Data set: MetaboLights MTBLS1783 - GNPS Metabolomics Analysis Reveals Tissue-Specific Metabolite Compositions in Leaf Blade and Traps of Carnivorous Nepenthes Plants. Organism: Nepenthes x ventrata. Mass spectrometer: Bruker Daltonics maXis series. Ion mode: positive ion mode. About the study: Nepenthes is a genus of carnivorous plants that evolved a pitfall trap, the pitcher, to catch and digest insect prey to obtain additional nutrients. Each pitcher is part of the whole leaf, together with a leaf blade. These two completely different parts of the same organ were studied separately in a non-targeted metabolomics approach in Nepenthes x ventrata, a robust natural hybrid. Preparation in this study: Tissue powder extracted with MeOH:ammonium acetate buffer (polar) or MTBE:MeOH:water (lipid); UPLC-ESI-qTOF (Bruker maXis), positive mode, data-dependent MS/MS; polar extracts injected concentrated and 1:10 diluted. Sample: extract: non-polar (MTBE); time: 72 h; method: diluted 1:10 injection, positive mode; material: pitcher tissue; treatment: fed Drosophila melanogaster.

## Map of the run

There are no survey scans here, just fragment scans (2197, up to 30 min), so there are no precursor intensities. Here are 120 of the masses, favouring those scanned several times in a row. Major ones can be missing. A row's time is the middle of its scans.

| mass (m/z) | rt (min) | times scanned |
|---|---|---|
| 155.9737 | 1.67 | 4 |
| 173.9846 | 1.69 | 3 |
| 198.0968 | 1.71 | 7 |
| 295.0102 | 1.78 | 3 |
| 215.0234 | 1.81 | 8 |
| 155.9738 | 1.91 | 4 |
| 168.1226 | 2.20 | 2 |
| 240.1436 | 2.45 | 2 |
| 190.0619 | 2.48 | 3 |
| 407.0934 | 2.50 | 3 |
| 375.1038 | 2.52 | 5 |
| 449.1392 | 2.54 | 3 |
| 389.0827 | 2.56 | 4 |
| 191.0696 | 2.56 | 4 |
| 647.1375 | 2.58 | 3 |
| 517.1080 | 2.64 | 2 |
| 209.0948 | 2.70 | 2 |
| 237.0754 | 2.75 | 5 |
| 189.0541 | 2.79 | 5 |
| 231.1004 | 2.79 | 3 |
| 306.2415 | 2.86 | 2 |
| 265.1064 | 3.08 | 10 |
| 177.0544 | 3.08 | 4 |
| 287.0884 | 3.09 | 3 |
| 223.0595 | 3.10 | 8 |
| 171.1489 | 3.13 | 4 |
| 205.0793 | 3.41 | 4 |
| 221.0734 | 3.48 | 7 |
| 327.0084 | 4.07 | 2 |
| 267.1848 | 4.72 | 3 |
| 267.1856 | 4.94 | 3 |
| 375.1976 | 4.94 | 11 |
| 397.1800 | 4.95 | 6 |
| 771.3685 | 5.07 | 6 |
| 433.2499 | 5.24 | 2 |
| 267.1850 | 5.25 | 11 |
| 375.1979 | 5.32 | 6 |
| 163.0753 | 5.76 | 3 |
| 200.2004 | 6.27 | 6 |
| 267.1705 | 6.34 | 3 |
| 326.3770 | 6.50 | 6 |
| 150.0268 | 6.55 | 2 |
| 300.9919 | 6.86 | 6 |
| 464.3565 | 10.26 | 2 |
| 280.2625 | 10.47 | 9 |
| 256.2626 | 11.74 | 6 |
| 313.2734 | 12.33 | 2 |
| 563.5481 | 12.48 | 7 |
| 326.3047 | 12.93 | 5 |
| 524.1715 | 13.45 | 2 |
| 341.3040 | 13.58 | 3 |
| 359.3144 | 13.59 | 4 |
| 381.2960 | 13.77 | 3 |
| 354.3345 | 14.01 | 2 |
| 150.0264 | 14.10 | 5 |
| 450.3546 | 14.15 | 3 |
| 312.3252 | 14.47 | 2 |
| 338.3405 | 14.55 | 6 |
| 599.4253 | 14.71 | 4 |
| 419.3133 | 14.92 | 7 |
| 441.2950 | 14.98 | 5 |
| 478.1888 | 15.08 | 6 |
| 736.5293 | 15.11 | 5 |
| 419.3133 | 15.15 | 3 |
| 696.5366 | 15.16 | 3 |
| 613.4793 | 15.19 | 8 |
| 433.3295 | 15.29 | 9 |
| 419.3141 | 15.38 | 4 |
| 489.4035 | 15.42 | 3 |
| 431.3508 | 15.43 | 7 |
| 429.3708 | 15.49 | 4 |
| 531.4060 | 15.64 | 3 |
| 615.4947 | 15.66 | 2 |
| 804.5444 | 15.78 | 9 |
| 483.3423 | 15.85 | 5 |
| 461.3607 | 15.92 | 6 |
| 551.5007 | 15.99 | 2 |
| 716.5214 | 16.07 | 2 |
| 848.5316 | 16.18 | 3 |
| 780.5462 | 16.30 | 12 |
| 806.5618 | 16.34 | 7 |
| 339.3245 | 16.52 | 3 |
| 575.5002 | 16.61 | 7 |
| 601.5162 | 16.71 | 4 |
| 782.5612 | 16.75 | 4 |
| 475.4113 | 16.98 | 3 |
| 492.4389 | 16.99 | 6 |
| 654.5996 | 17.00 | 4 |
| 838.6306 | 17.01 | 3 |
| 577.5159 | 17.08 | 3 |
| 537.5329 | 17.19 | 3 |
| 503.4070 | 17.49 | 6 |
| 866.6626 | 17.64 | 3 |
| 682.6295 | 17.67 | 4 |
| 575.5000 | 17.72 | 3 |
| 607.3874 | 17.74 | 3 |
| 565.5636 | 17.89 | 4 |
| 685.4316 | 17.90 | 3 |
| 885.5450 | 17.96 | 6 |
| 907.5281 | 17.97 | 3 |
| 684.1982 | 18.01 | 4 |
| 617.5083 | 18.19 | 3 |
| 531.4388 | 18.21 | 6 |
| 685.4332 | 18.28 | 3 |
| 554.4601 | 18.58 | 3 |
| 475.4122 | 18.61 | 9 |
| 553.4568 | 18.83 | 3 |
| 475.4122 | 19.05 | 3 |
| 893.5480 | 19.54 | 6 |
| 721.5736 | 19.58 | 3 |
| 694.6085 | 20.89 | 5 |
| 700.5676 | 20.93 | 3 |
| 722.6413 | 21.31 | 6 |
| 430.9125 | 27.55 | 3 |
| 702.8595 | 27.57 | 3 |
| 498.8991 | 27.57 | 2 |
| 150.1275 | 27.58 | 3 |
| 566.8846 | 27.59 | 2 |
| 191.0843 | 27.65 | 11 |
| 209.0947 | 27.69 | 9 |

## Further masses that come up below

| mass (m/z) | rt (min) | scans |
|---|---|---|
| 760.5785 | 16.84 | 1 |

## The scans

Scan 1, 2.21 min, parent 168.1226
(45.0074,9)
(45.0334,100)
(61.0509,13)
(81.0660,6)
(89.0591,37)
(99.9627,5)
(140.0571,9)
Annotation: Likely Triethylene glycol, OCCOCCOCCO (C6H14O4, [M+NH4]+). Confidence 0.74. Likely class: Organooxygen compounds. A better scan would help confirm this.
Candidates for C6H14O4 [M+NH4]+, with the chance of each: Triethylene glycol, OCCOCCOCCO (0.74) | not listed (0.26)
Peak formulas, by exact mass: m/z 45.0334 C2H5O+ | m/z 89.0591 C4H9O2+ (piece *CCOCCO)

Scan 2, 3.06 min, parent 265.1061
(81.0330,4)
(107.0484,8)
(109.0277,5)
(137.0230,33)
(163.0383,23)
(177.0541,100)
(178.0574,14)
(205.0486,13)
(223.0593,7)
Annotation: Ion C14H17O5+, likely [M+H]+ of C14H16O5; structure open. Confidence 0.98.
Peak formulas, by exact mass: m/z 81.0330 C5H5O+ (loss of C9H12O4) | m/z 107.0484 C7H7O+ (loss of C7H10O4) | m/z 109.0277 C6H5O2+ (loss of C8H12O3) | m/z 137.0230 C7H5O3+ (loss of C7H12O2) | m/z 163.0383 C9H7O3+ (loss of C5H10O2) | m/z 177.0541 C10H9O3+ (loss of C4H8O2) | m/z 205.0486 C11H9O4+ (loss of C3H8O) | m/z 223.0593 C11H11O5+ (loss of C3H6)

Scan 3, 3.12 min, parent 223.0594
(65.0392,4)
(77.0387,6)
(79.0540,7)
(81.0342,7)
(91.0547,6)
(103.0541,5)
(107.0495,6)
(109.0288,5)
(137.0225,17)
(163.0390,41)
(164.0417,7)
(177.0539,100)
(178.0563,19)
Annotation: Ion C11H11O5+, likely [M+H]+ of C11H10O5; structure open. Confidence 0.97.
Peak formulas, by exact mass: m/z 65.0392 C5H5+ (loss of C6H6O5) | m/z 77.0387 C6H5+ (loss of C5H6O5) | m/z 79.0540 C6H7+ (loss of C5H4O5) | m/z 81.0342 C5H5O+ (loss of C6H6O4) | m/z 91.0547 C7H7+ (loss of C4H4O5) | m/z 103.0541 C8H7+ (loss of C3H4O5) | m/z 107.0495 C7H7O+ (loss of C4H4O4) | m/z 109.0288 C6H5O2+ (loss of C5H6O3) | m/z 137.0225 C7H5O3+ (loss of C4H6O2) | m/z 163.0390 C9H7O3+ (loss of C2H4O2) | m/z 177.0539 C10H9O3+ (loss of CH2O2)

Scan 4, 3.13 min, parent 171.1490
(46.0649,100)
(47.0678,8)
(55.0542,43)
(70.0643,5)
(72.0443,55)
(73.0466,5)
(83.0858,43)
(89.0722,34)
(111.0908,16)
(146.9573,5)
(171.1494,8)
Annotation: [M+H]+ of C9H18N2O: 3-Cyclohexyl-1,1-dimethylurea, CN(C)C(=O)NC1CCCCC1, or an isomer much like it. Confidence 0.94. Likely class: Organic carbonic acids and derivatives.
Candidates for C9H18N2O [M+H]+, with the chance of each: 3-Cyclohexyl-1,1-dimethylurea, CN(C)C(=O)NC1CCCCC1 (0.45) | not listed (0.55)
Peak formulas, by exact mass: m/z 46.0649 C2H8N+ (loss of C7H11NO) | m/z 55.0542 C4H7+ (loss of C5H12N2O) | m/z 70.0643 C4H8N+ (loss of C5H11NO) | m/z 72.0443 C3H6NO+ (loss of C6H13N) | m/z 83.0858 C6H11+ (loss of C3H8N2O) | m/z 111.0908 C6H11N2+ (loss of C3H8O) | m/z 171.1494 precursor

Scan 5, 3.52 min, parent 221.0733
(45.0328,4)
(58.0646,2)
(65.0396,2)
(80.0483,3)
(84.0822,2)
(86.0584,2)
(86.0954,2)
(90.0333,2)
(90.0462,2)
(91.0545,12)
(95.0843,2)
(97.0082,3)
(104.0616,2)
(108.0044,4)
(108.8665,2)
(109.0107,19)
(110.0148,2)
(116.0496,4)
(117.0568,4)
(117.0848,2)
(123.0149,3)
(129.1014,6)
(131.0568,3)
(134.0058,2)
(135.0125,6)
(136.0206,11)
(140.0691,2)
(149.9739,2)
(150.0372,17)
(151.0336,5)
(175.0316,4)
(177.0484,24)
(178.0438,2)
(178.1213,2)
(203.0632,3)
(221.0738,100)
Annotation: [M+H]+ of C11H12N2OS. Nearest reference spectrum 2-(4-Morpholinyl)benzothiazole, c1ccc2sc(N3CCOCC3)nc2c1; the fit is partial, so an isomer is as likely. Class: Organoheterocyclic compounds > Benzothiazoles.
Peak formulas, by exact mass: m/z 80.0483 C5H6N+ (loss of C6H7NOS) | m/z 91.0545 C7H7+ (loss of C4H6N2OS) | m/z 109.0107 C6H5S+ (loss of C5H8N2O) | m/z 116.0496 C8H6N+ (loss of C3H7NOS) | m/z 117.0568 C8H7N+• | m/z 134.0058 C7H4NS+ (loss of C4H9NO) | m/z 135.0125 C7H5NS+• | m/z 136.0206 C7H6NS+ (loss of C4H7NO) | m/z 150.0372 C8H8NS+ (loss of C3H5NO) | m/z 175.0316 C9H7N2S+ (loss of C2H6O) | m/z 177.0484 C9H9N2S+ (loss of C2H4O) | m/z 203.0632 C11H11N2S+ (loss of H2O) | m/z 221.0738 precursor

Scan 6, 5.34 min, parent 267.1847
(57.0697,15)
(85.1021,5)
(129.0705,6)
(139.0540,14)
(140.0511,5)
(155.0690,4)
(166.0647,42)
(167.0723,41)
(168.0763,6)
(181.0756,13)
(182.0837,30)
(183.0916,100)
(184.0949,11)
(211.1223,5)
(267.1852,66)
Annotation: Ion C18H23N2+, likely [M+H]+ of C18H22N2; structure open. Confidence 0.94.
Peak formulas, by exact mass: m/z 57.0697 C4H9+ | m/z 139.0540 C11H7+ (loss of C7H16N2) | m/z 166.0647 C12H8N+ (loss of C6H15N) | m/z 167.0723 C12H9N+• | m/z 181.0756 C12H9N2+ (loss of C6H14) | m/z 182.0837 C12H10N2+• | m/z 183.0916 C12H11N2+ (loss of C6H12) | m/z 211.1223 C14H15N2+ (loss of C4H8) | m/z 267.1852 precursor

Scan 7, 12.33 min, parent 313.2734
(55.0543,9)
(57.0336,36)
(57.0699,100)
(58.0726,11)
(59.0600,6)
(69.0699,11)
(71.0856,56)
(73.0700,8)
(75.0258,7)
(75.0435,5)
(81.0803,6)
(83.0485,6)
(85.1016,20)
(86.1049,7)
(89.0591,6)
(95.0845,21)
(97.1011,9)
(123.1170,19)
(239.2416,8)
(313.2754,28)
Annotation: Likely the lipid MG 16:0 (C19H38O4, [M+H-H2O]+). Confidence 0.88.
Peak formulas, by exact mass: m/z 55.0543 C4H7+ | m/z 57.0336 C3H5O+ | m/z 57.0699 C4H9+ | m/z 69.0699 C5H9+ | m/z 71.0856 C5H11+ | m/z 75.0435 C3H7O2+ | m/z 83.0485 C5H7O+ | m/z 85.1016 C6H13+ | m/z 95.0845 C7H11+ | m/z 97.1011 C7H13+ | m/z 123.1170 C9H15+ (loss of C10H22O3) | m/z 313.2754 precursor

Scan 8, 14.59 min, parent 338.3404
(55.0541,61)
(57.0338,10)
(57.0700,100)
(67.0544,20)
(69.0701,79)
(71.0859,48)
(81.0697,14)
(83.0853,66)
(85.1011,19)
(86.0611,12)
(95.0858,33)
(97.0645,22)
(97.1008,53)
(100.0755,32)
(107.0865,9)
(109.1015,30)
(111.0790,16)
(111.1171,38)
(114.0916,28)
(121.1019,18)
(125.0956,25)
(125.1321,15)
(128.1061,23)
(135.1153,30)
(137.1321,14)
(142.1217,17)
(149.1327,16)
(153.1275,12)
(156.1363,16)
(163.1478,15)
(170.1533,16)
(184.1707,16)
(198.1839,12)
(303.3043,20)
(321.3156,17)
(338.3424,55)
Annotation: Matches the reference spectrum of FA 22:1 amide: C22H43NO, ion [M+H]+. The chain is known only by its carbons and double bonds. Class: fatty acid amide.
Peak formulas, by exact mass: m/z 55.0541 C4H7+ | m/z 57.0700 C4H9+ | m/z 67.0544 C5H7+ | m/z 69.0701 C5H9+ | m/z 71.0859 C5H11+ | m/z 81.0697 C6H9+ | m/z 83.0853 C6H11+ | m/z 85.1011 C6H13+ | m/z 95.0858 C7H11+ | m/z 97.0645 C6H9O+ | m/z 97.1008 C7H13+ | m/z 100.0755 C5H10NO+ | m/z 109.1015 C8H13+ | m/z 111.1171 C8H15+ | m/z 114.0916 C6H12NO+ | m/z 125.0956 C8H13O+ | m/z 125.1321 C9H17+ | m/z 128.1061 C7H14NO+ | m/z 137.1321 C10H17+ | m/z 142.1217 C8H16NO+ (loss of C14H28) | m/z 149.1327 C11H17+ | m/z 163.1478 C12H19+ | m/z 170.1533 C10H20NO+ (loss of C12H24) | m/z 198.1839 C12H24NO+ (loss of C10H20) | m/z 303.3043 C22H39+ (loss of H2O + NH3) | m/z 321.3156 C22H41O+ (loss of NH3) | m/z 338.3424 precursor

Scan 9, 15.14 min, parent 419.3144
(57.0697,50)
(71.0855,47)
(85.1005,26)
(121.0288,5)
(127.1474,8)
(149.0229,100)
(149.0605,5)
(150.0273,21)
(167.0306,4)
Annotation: [M+H]+ of Diisononyl phthalate (C26H42O4); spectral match. CC(C)CCCCCCOC(=O)c1ccccc1C(=O)OCCCCCCC(C)C No standard was run, so an isomer is possible. Belongs to Benzene and substituted derivatives.
Peak formulas, by exact mass: m/z 57.0697 C4H9+ | m/z 71.0855 C5H11+ | m/z 85.1005 C6H13+ | m/z 121.0288 C7H5O2+ | m/z 149.0229 C8H5O3+

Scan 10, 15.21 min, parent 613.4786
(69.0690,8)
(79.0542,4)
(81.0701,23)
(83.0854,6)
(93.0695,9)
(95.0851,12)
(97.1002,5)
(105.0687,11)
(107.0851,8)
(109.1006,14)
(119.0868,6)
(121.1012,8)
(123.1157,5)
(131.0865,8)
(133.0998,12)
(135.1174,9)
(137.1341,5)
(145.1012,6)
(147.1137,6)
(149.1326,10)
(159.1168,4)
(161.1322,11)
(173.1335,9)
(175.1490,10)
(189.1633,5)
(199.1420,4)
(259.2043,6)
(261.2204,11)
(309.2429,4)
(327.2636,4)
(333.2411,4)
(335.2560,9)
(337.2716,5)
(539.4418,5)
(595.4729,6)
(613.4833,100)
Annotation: Ion C39H65O5+, likely [M+H]+ of C39H64O5; structure open. Confidence 0.91. Likely class: Glycerolipids.
Peak formulas, by exact mass: m/z 69.0690 C5H9+ | m/z 79.0542 C6H7+ | m/z 81.0701 C6H9+ | m/z 83.0854 C6H11+ | m/z 93.0695 C7H9+ | m/z 95.0851 C7H11+ | m/z 97.1002 C7H13+ | m/z 105.0687 C8H9+ | m/z 107.0851 C8H11+ | m/z 109.1006 C8H13+ | m/z 121.1012 C9H13+ | m/z 123.1157 C9H15+ | m/z 135.1174 C10H15+ | m/z 145.1012 C11H13+ | m/z 149.1326 C11H17+ | m/z 159.1168 C12H15+ | m/z 161.1322 C12H17+ | m/z 189.1633 C14H21+ | m/z 259.2043 C18H27O+ | m/z 261.2204 C18H29O+ | m/z 309.2429 C19H33O3+ | m/z 333.2411 C21H33O3+ | m/z 335.2560 C21H35O3+ | m/z 337.2716 C21H37O3+ | m/z 539.4418 C36H59O3+ (loss of C3H6O2) | m/z 595.4729 C39H63O4+ (loss of H2O) | m/z 613.4833 precursor

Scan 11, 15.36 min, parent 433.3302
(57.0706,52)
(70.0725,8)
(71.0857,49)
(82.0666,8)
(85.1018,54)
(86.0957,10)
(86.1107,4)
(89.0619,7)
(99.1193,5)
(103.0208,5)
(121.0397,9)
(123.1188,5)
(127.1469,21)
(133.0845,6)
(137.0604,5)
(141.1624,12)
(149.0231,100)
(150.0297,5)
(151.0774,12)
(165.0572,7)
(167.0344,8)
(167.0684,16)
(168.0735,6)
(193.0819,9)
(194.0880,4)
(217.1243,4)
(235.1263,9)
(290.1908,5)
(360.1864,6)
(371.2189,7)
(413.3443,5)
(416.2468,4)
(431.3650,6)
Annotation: Ion C27H45O4+, likely [M+H]+ of C27H44O4; structure open. Confidence 0.98. Likely class: Benzene and substituted derivatives.
Candidates for C27H44O4 [M+H]+, with the chance of each: CC(CCCOC(=O)c1ccccc1C(=O)OCCC(C)CC(C)(C)C)CC(C)(C)C (in silico) (0.08) | CCCCCCCCCCOC(=O)c1ccccc1C(=O)OCCC(C)CC(C)(C)C (0.06) | CC(C)CCCCCCC(CCC(C)CC(C)(C)C)OC(=O)c1ccccc1C(=O)O (0.04) | not listed (0.82)
Peak formulas, by exact mass: m/z 57.0706 C4H9+ | m/z 71.0857 C5H11+ | m/z 85.1018 C6H13+ | m/z 127.1469 C9H19+ | m/z 141.1624 C10H21+ | m/z 149.0231 C8H5O3+

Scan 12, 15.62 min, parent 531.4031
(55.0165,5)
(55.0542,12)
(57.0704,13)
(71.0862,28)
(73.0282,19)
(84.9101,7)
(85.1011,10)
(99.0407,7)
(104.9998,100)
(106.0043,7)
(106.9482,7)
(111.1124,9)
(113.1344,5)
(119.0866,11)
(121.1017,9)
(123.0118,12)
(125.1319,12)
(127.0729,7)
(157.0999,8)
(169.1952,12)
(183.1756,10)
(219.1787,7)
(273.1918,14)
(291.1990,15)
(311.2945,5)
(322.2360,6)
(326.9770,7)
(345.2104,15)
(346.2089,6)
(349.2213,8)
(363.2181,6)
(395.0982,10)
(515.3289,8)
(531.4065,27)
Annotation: [M+H]+ of C30H58O5S; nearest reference CCCCCCCCCCCCOC(=O)CCSCCC(=O)OCCCCCCC(O)CCCCC, or a close isomer. Chain isomers are possible. Compound class: Organic acids and derivatives > Carboxylic acids and derivatives.
Peak formulas, by exact mass: m/z 71.0862 C5H11+ | m/z 73.0282 C3H5O2+ | m/z 85.1011 C6H13+ | m/z 104.9998 C3H5O2S+ | m/z 121.1017 C9H13+ | m/z 125.1319 C9H17+ | m/z 169.1952 C12H25+ | m/z 291.1990 C15H31O3S+ | m/z 363.2181 C18H35O5S+ (loss of C12H24) | m/z 531.4065 precursor

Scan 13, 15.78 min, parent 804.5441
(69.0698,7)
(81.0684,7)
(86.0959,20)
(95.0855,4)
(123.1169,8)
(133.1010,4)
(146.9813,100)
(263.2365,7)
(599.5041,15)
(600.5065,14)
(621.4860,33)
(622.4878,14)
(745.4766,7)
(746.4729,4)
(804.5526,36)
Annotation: Ion C44H80NNaO8P+, likely [M+Na]+ of C44H80NO8P; structure open. Confidence 0.90. Likely class: Glycerophospholipids.
Peak formulas, by exact mass: m/z 69.0698 C5H9+ | m/z 86.0959 C5H12N+ | m/z 95.0855 C7H11+ | m/z 123.1169 C9H15+ | m/z 133.1010 C10H13+ | m/z 146.9813 C2H5NaO4P+ | m/z 263.2365 C18H31O+ | m/z 745.4766 C41H71NaO8P+ (loss of C3H9N) | m/z 746.4729 C40H70NNaO8P+ (loss of C4H10) | m/z 804.5526 precursor

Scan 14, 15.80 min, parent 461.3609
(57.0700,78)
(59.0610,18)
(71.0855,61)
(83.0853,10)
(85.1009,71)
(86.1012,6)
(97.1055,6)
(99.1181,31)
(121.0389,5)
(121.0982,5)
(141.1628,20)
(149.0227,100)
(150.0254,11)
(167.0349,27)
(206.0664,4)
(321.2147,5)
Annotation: [M+H]+ of C29H48O4; a weak lead is CC(C)CCCCCCCCOC(=O)c1ccccc1C(=O)OCCCCCCCC(C)C or something close to it. Confidence 0.51. Likely class: Benzene and substituted derivatives.
Candidates for C29H48O4 [M+H]+, with the chance of each: CC(C)CCCCCCCCOC(=O)c1ccccc1C(=O)OCCCCCCCC(C)C (0.16) | 1-O-decyl 2-O-undecyl benzene-1,2-dicarboxylate, CCCCCCCCCCCOC(=O)c1ccccc1C(=O)OCCCCCCCCCC (0.08) | CC(C)CCCCCCCCCCOC(=O)c1ccccc1C(=O)OCCCCCC(C)C (0.05) | 1-O-decyl 2-O-(9-methyldecyl) benzene-1,2-dicarboxylate, CCCCCCCCCCOC(=O)c1ccccc1C(=O)OCCCCCCCCC(C)C (0.04) | 2-O-(8-methylnonyl) 1-O-undecyl benzene-1,2-dicarboxylate, CCCCCCCCCCCOC(=O)c1ccccc1C(=O)OCCCCCCCC(C)C (0.03) | not listed (0.64)
Peak formulas, by exact mass: m/z 57.0700 C4H9+ | m/z 71.0855 C5H11+ | m/z 83.0853 C6H11+ | m/z 85.1009 C6H13+ | m/z 141.1628 C10H21+ | m/z 149.0227 C8H5O3+

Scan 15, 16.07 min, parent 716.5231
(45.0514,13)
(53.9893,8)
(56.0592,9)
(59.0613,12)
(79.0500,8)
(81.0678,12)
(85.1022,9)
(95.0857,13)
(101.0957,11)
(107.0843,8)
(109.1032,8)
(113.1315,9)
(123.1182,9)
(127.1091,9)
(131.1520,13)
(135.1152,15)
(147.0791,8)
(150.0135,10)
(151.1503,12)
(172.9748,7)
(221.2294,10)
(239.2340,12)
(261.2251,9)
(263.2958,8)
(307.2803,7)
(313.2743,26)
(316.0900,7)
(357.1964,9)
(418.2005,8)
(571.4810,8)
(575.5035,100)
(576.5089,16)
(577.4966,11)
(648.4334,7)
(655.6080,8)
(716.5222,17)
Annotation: phosphatidylethanolamine; PE 34:2; C39H74NO8P; [M+H]+.
Peak formulas, by exact mass: m/z 95.0857 C7H11+ | m/z 101.0957 C6H13O+ | m/z 107.0843 C8H11+ | m/z 113.1315 C8H17+ | m/z 147.0791 C10H11O+ | m/z 313.2743 C19H37O3+ | m/z 571.4810 C34H68O4P+ (loss of C5H7NO4) | m/z 575.5035 C37H67O4+ (loss of C2H8NO4P) | m/z 716.5222 precursor

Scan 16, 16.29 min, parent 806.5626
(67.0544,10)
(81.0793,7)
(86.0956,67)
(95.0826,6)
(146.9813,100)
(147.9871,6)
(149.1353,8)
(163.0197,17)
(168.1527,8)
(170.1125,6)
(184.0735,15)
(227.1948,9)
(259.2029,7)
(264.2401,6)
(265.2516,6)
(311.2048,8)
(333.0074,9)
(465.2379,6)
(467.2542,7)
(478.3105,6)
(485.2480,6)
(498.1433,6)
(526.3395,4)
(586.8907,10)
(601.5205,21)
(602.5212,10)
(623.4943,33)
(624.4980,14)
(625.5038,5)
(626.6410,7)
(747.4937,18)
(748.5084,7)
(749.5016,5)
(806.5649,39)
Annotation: Likely the lipid PC 36:3 (C44H82NO8P, [M+Na]+). Confidence 0.75.
Peak formulas, by exact mass: m/z 67.0544 C5H7+ | m/z 86.0956 C5H12N+ | m/z 146.9813 C2H5NaO4P+ | m/z 259.2029 C16H28NaO+ | m/z 265.2516 C18H33O+ | m/z 465.2379 C23H39NaO6P+ | m/z 747.4937 C41H73NaO8P+ (loss of C3H9N) | m/z 806.5649 precursor

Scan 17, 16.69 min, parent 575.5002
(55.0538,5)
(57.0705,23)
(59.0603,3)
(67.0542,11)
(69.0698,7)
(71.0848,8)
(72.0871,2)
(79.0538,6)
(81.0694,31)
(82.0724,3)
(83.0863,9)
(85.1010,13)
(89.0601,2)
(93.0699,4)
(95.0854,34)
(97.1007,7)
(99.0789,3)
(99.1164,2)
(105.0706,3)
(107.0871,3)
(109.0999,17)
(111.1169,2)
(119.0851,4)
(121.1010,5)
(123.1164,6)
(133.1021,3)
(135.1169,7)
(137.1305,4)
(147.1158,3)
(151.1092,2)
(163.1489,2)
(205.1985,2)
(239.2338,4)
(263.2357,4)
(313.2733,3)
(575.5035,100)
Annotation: Ion C37H67O4+, likely [M+H-H2O]+ of C37H68O5; structure open. Confidence 0.94. Likely class: Glycerolipids.
Peak formulas, by exact mass: m/z 55.0538 C4H7+ | m/z 57.0705 C4H9+ | m/z 67.0542 C5H7+ | m/z 69.0698 C5H9+ | m/z 71.0848 C5H11+ | m/z 79.0538 C6H7+ | m/z 81.0694 C6H9+ | m/z 85.1010 C6H13+ | m/z 93.0699 C7H9+ | m/z 95.0854 C7H11+ | m/z 97.1007 C7H13+ | m/z 99.1164 C7H15+ | m/z 109.0999 C8H13+ | m/z 111.1169 C8H15+ | m/z 119.0851 C9H11+ | m/z 121.1010 C9H13+ | m/z 123.1164 C9H15+ | m/z 135.1169 C10H15+ | m/z 147.1158 C11H15+ | m/z 263.2357 C18H31O+ | m/z 313.2733 C19H37O3+ | m/z 575.5035 precursor

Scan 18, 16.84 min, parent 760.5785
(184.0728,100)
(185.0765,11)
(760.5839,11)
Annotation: Fragments are those of a phosphatidylcholine. Mass fits PC 34:1, C42H82NO8P, as [M+H]+.
Peak formulas, by exact mass: m/z 184.0728 C5H15NO4P+ | m/z 760.5839 precursor

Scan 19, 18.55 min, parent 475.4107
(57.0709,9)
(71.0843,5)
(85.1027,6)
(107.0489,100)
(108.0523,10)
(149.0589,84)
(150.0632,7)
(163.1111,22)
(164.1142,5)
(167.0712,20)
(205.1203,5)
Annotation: Ion C31H55O3+, likely [M+H]+ of C31H54O3; structure open. Confidence 0.90. Likely class: Fatty Acyls. A better scan would help confirm this.
Candidates for C31H54O3 [M+H]+, with the chance of each: octadecyl 3-(3-tert-butyl-4-hydroxyphenyl)propanoate, CCCCCCCCCCCCCCCCCCOC(=O)CCc1ccc(O)c(C(C)(C)C)c1 (0.44) | octadecyl 3-(3-butyl-4-hydroxyphenyl)propanoate, CCCCCCCCCCCCCCCCCCOC(=O)CCc1ccc(O)c(CCCC)c1 (0.04) | octadecyl 3-(2-tert-butyl-4-hydroxyphenyl)propanoate, CCCCCCCCCCCCCCCCCCOC(=O)CCc1ccc(O)cc1C(C)(C)C (0.03) | not listed (0.49)
Peak formulas, by exact mass: m/z 107.0489 C7H7O+ | m/z 149.0589 C9H9O2+ | m/z 163.1111 C11H15O+

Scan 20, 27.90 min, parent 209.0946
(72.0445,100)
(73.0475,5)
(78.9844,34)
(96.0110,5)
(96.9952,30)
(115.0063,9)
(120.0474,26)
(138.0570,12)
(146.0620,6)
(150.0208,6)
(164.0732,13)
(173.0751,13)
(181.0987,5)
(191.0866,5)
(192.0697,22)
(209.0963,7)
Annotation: Ion C7H17N2O3S+, likely [M+H]+ of C7H16N2O3S; structure open. Confidence 0.95.
Peak formulas, by exact mass: m/z 72.0445 C3H6NO+ (loss of C4H11NO2S) | m/z 78.9844 CH3O2S+ (loss of C6H14N2O) | m/z 96.0110 CH6NO2S+ (loss of C6H11NO) | m/z 96.9952 CH5O3S+ (loss of C6H12N2) | m/z 120.0474 C4H10NOS+ (loss of C3H7NO2) | m/z 138.0570 C4H12NO2S+ (loss of C3H5NO) | m/z 150.0208 C4H8NO3S+ (loss of C3H9N) | m/z 164.0732 C6H14NO2S+ (loss of CH3NO) | m/z 209.0963 precursor

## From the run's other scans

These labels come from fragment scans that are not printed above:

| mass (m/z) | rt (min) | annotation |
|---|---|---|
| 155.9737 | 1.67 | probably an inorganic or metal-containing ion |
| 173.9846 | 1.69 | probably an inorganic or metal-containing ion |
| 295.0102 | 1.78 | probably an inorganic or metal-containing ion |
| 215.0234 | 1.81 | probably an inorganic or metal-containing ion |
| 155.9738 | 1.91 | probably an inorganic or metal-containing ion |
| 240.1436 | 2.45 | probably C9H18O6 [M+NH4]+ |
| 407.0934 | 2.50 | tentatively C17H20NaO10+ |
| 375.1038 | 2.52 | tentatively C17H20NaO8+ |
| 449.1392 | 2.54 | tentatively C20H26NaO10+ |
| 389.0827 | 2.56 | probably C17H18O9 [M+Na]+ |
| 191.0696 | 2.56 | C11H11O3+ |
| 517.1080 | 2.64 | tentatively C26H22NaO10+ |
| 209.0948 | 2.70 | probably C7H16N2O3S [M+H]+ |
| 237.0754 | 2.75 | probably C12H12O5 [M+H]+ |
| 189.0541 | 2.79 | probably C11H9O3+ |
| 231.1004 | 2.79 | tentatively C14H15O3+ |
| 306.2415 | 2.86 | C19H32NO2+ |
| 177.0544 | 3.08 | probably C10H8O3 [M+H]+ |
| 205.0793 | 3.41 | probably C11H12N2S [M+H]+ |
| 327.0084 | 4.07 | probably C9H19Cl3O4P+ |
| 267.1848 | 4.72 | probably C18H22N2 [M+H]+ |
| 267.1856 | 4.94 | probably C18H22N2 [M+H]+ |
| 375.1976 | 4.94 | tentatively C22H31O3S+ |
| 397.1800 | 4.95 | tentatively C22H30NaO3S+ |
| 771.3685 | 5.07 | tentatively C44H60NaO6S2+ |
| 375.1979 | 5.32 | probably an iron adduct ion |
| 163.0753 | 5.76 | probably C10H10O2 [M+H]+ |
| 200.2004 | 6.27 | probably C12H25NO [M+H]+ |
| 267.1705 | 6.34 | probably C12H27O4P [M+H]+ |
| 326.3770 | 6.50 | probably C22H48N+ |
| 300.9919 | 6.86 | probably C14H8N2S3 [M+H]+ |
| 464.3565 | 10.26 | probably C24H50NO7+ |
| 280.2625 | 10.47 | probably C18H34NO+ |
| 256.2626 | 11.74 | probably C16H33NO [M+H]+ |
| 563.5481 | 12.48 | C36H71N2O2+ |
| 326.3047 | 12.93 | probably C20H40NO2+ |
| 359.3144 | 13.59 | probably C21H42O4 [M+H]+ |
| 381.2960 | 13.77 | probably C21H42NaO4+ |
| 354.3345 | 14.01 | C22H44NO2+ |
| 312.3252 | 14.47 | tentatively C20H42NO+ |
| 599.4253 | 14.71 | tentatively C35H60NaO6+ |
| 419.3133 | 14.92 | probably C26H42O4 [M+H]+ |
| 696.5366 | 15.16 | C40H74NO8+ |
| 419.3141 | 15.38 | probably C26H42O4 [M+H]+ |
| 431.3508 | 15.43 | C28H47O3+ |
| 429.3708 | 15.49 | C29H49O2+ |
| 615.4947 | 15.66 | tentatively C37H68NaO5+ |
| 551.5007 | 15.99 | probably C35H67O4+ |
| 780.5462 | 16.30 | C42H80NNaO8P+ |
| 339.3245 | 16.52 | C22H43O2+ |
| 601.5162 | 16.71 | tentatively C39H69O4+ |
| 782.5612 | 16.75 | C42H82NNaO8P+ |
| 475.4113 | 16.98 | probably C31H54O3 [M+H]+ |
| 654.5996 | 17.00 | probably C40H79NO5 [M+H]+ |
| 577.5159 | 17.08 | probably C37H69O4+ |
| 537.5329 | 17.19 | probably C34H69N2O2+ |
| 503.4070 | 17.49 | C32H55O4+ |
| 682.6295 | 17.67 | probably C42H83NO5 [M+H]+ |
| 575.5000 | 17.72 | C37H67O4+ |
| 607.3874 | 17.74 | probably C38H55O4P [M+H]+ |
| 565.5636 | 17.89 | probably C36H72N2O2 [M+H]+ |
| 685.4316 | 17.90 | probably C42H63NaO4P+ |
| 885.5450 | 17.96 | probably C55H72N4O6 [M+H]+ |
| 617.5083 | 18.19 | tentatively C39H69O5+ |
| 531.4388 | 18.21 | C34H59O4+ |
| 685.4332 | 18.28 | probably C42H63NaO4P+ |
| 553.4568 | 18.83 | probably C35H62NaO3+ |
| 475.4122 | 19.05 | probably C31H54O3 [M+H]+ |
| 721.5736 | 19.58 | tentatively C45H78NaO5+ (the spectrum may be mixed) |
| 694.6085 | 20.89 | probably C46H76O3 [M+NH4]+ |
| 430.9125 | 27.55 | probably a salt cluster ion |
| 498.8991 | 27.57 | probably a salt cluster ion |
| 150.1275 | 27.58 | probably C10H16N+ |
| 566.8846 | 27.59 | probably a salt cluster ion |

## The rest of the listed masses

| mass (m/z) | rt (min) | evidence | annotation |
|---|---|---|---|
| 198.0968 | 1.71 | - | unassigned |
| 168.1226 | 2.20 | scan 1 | likely Triethylene glycol, C6H14O4 [M+NH4]+, usually a lab contaminant |
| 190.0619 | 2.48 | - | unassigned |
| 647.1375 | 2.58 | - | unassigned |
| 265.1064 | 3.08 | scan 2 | probably C14H16O5 [M+H]+ |
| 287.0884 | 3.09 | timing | probably [M+Na]+ of the molecule that gives 265.1064 (C14H16O5) |
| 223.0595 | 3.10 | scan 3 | probably C11H10O5 [M+H]+ |
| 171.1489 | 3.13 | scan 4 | 3-Cyclohexyl-1,1-dimethylurea or an isomer, C9H18N2O [M+H]+ |
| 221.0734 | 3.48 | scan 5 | tentatively 2-(4-Morpholinyl)benzothiazole or an isomer, C11H12N2OS [M+H]+, usually a lab contaminant |
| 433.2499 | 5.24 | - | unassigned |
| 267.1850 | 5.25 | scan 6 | probably C18H22N2 [M+H]+ |
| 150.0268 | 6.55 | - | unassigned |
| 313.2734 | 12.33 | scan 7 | likely MG 16:0, C19H38O4 [M+H-H2O]+ |
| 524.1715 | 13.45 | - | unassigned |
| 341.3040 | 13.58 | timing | probably [M+H-H2O]+ of the molecule that gives 359.3144 (C21H42O4) |
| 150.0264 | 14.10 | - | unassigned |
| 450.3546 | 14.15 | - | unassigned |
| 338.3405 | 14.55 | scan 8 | putatively FA 22:1 amide, C22H43NO [M+H]+, usually a lab contaminant |
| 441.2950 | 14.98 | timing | probably [M+Na]+ of the molecule that gives 419.3133 (C26H42O4) |
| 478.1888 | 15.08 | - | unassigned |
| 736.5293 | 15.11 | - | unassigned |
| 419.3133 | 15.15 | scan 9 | putatively Diisononyl phthalate or an isomer, C26H42O4 [M+H]+, usually a lab contaminant |
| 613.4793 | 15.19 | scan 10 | probably C39H64O5 [M+H]+ |
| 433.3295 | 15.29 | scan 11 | probably C27H44O4 [M+H]+ |
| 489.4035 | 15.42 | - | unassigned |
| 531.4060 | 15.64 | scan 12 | tentatively CCCCCCCCCCCCOC(=O)CCSCCC(=O)OCCCCCCC(O)CCCCC or an isomer, C30H58O5S [M+H]+, usually a lab contaminant |
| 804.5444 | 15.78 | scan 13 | probably C44H80NO8P [M+Na]+ |
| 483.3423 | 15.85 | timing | probably [M+Na]+ of the molecule that gives 461.3607 (C29H48O4), usually a lab contaminant |
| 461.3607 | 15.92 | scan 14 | tentatively CC(C)CCCCCCCCOC(=O)c1ccccc1C(=O)OCCCCCCCC(C)C or an isomer, C29H48O4 [M+H]+, usually a lab contaminant |
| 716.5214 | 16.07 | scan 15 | PE 34:2, C39H74NO8P [M+H]+ |
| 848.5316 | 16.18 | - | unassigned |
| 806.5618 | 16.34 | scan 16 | likely PC 36:3, C44H82NO8P [M+Na]+ |
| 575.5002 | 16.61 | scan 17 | probably C37H68O5 [M+H-H2O]+ |
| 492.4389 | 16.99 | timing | probably [M+NH4]+ of the molecule that gives 475.4113 (C31H54O3) |
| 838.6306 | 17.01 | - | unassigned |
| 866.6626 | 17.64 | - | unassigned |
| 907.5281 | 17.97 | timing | probably [M+Na]+ of the molecule that gives 885.5450 (C55H72N4O6) |
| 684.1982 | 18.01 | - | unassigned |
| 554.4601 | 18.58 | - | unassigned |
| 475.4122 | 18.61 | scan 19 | probably C31H54O3 [M+H]+ |
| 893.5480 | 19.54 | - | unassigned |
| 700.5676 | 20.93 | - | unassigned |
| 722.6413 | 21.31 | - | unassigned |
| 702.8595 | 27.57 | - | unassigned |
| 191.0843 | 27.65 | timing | probably [M+H-H2O]+ of the molecule that gives 209.0947 (C7H16N2O3S) |
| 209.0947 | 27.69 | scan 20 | probably C7H16N2O3S [M+H]+ |
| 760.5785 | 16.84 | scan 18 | PC 34:1, C42H82NO8P [M+H]+ |

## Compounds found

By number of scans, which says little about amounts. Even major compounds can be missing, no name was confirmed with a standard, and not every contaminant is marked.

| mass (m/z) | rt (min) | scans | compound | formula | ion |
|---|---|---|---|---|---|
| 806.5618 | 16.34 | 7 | likely PC 36:3 | C44H82NO8P | [M+Na]+ |
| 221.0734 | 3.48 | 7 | tentatively 2-(4-Morpholinyl)benzothiazole or an isomer, usually a lab contaminant | C11H12N2OS | [M+H]+ |
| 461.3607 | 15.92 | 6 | tentatively CC(C)CCCCCCCCOC(=O)c1ccccc1C(=O)OCCCCCCCC(C)C or an isomer, usually a lab contaminant | C29H48O4 | [M+H]+ |
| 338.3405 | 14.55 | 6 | putatively FA 22:1 amide, usually a lab contaminant | C22H43NO | [M+H]+ |
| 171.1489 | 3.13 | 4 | 3-Cyclohexyl-1,1-dimethylurea or an isomer | C9H18N2O | [M+H]+ |
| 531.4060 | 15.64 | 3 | tentatively CCCCCCCCCCCCOC(=O)CCSCCC(=O)OCCCCCCC(O)CCCCC or an isomer, usually a lab contaminant | C30H58O5S | [M+H]+ |
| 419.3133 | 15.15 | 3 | putatively Diisononyl phthalate or an isomer, usually a lab contaminant | C26H42O4 | [M+H]+ |
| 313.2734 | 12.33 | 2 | likely MG 16:0 | C19H38O4 | [M+H-H2O]+ |
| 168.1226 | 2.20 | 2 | likely Triethylene glycol, usually a lab contaminant | C6H14O4 | [M+NH4]+ |
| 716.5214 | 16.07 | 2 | PE 34:2 | C39H74NO8P | [M+H]+ |
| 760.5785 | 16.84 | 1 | PC 34:1 | C42H82NO8P | [M+H]+ |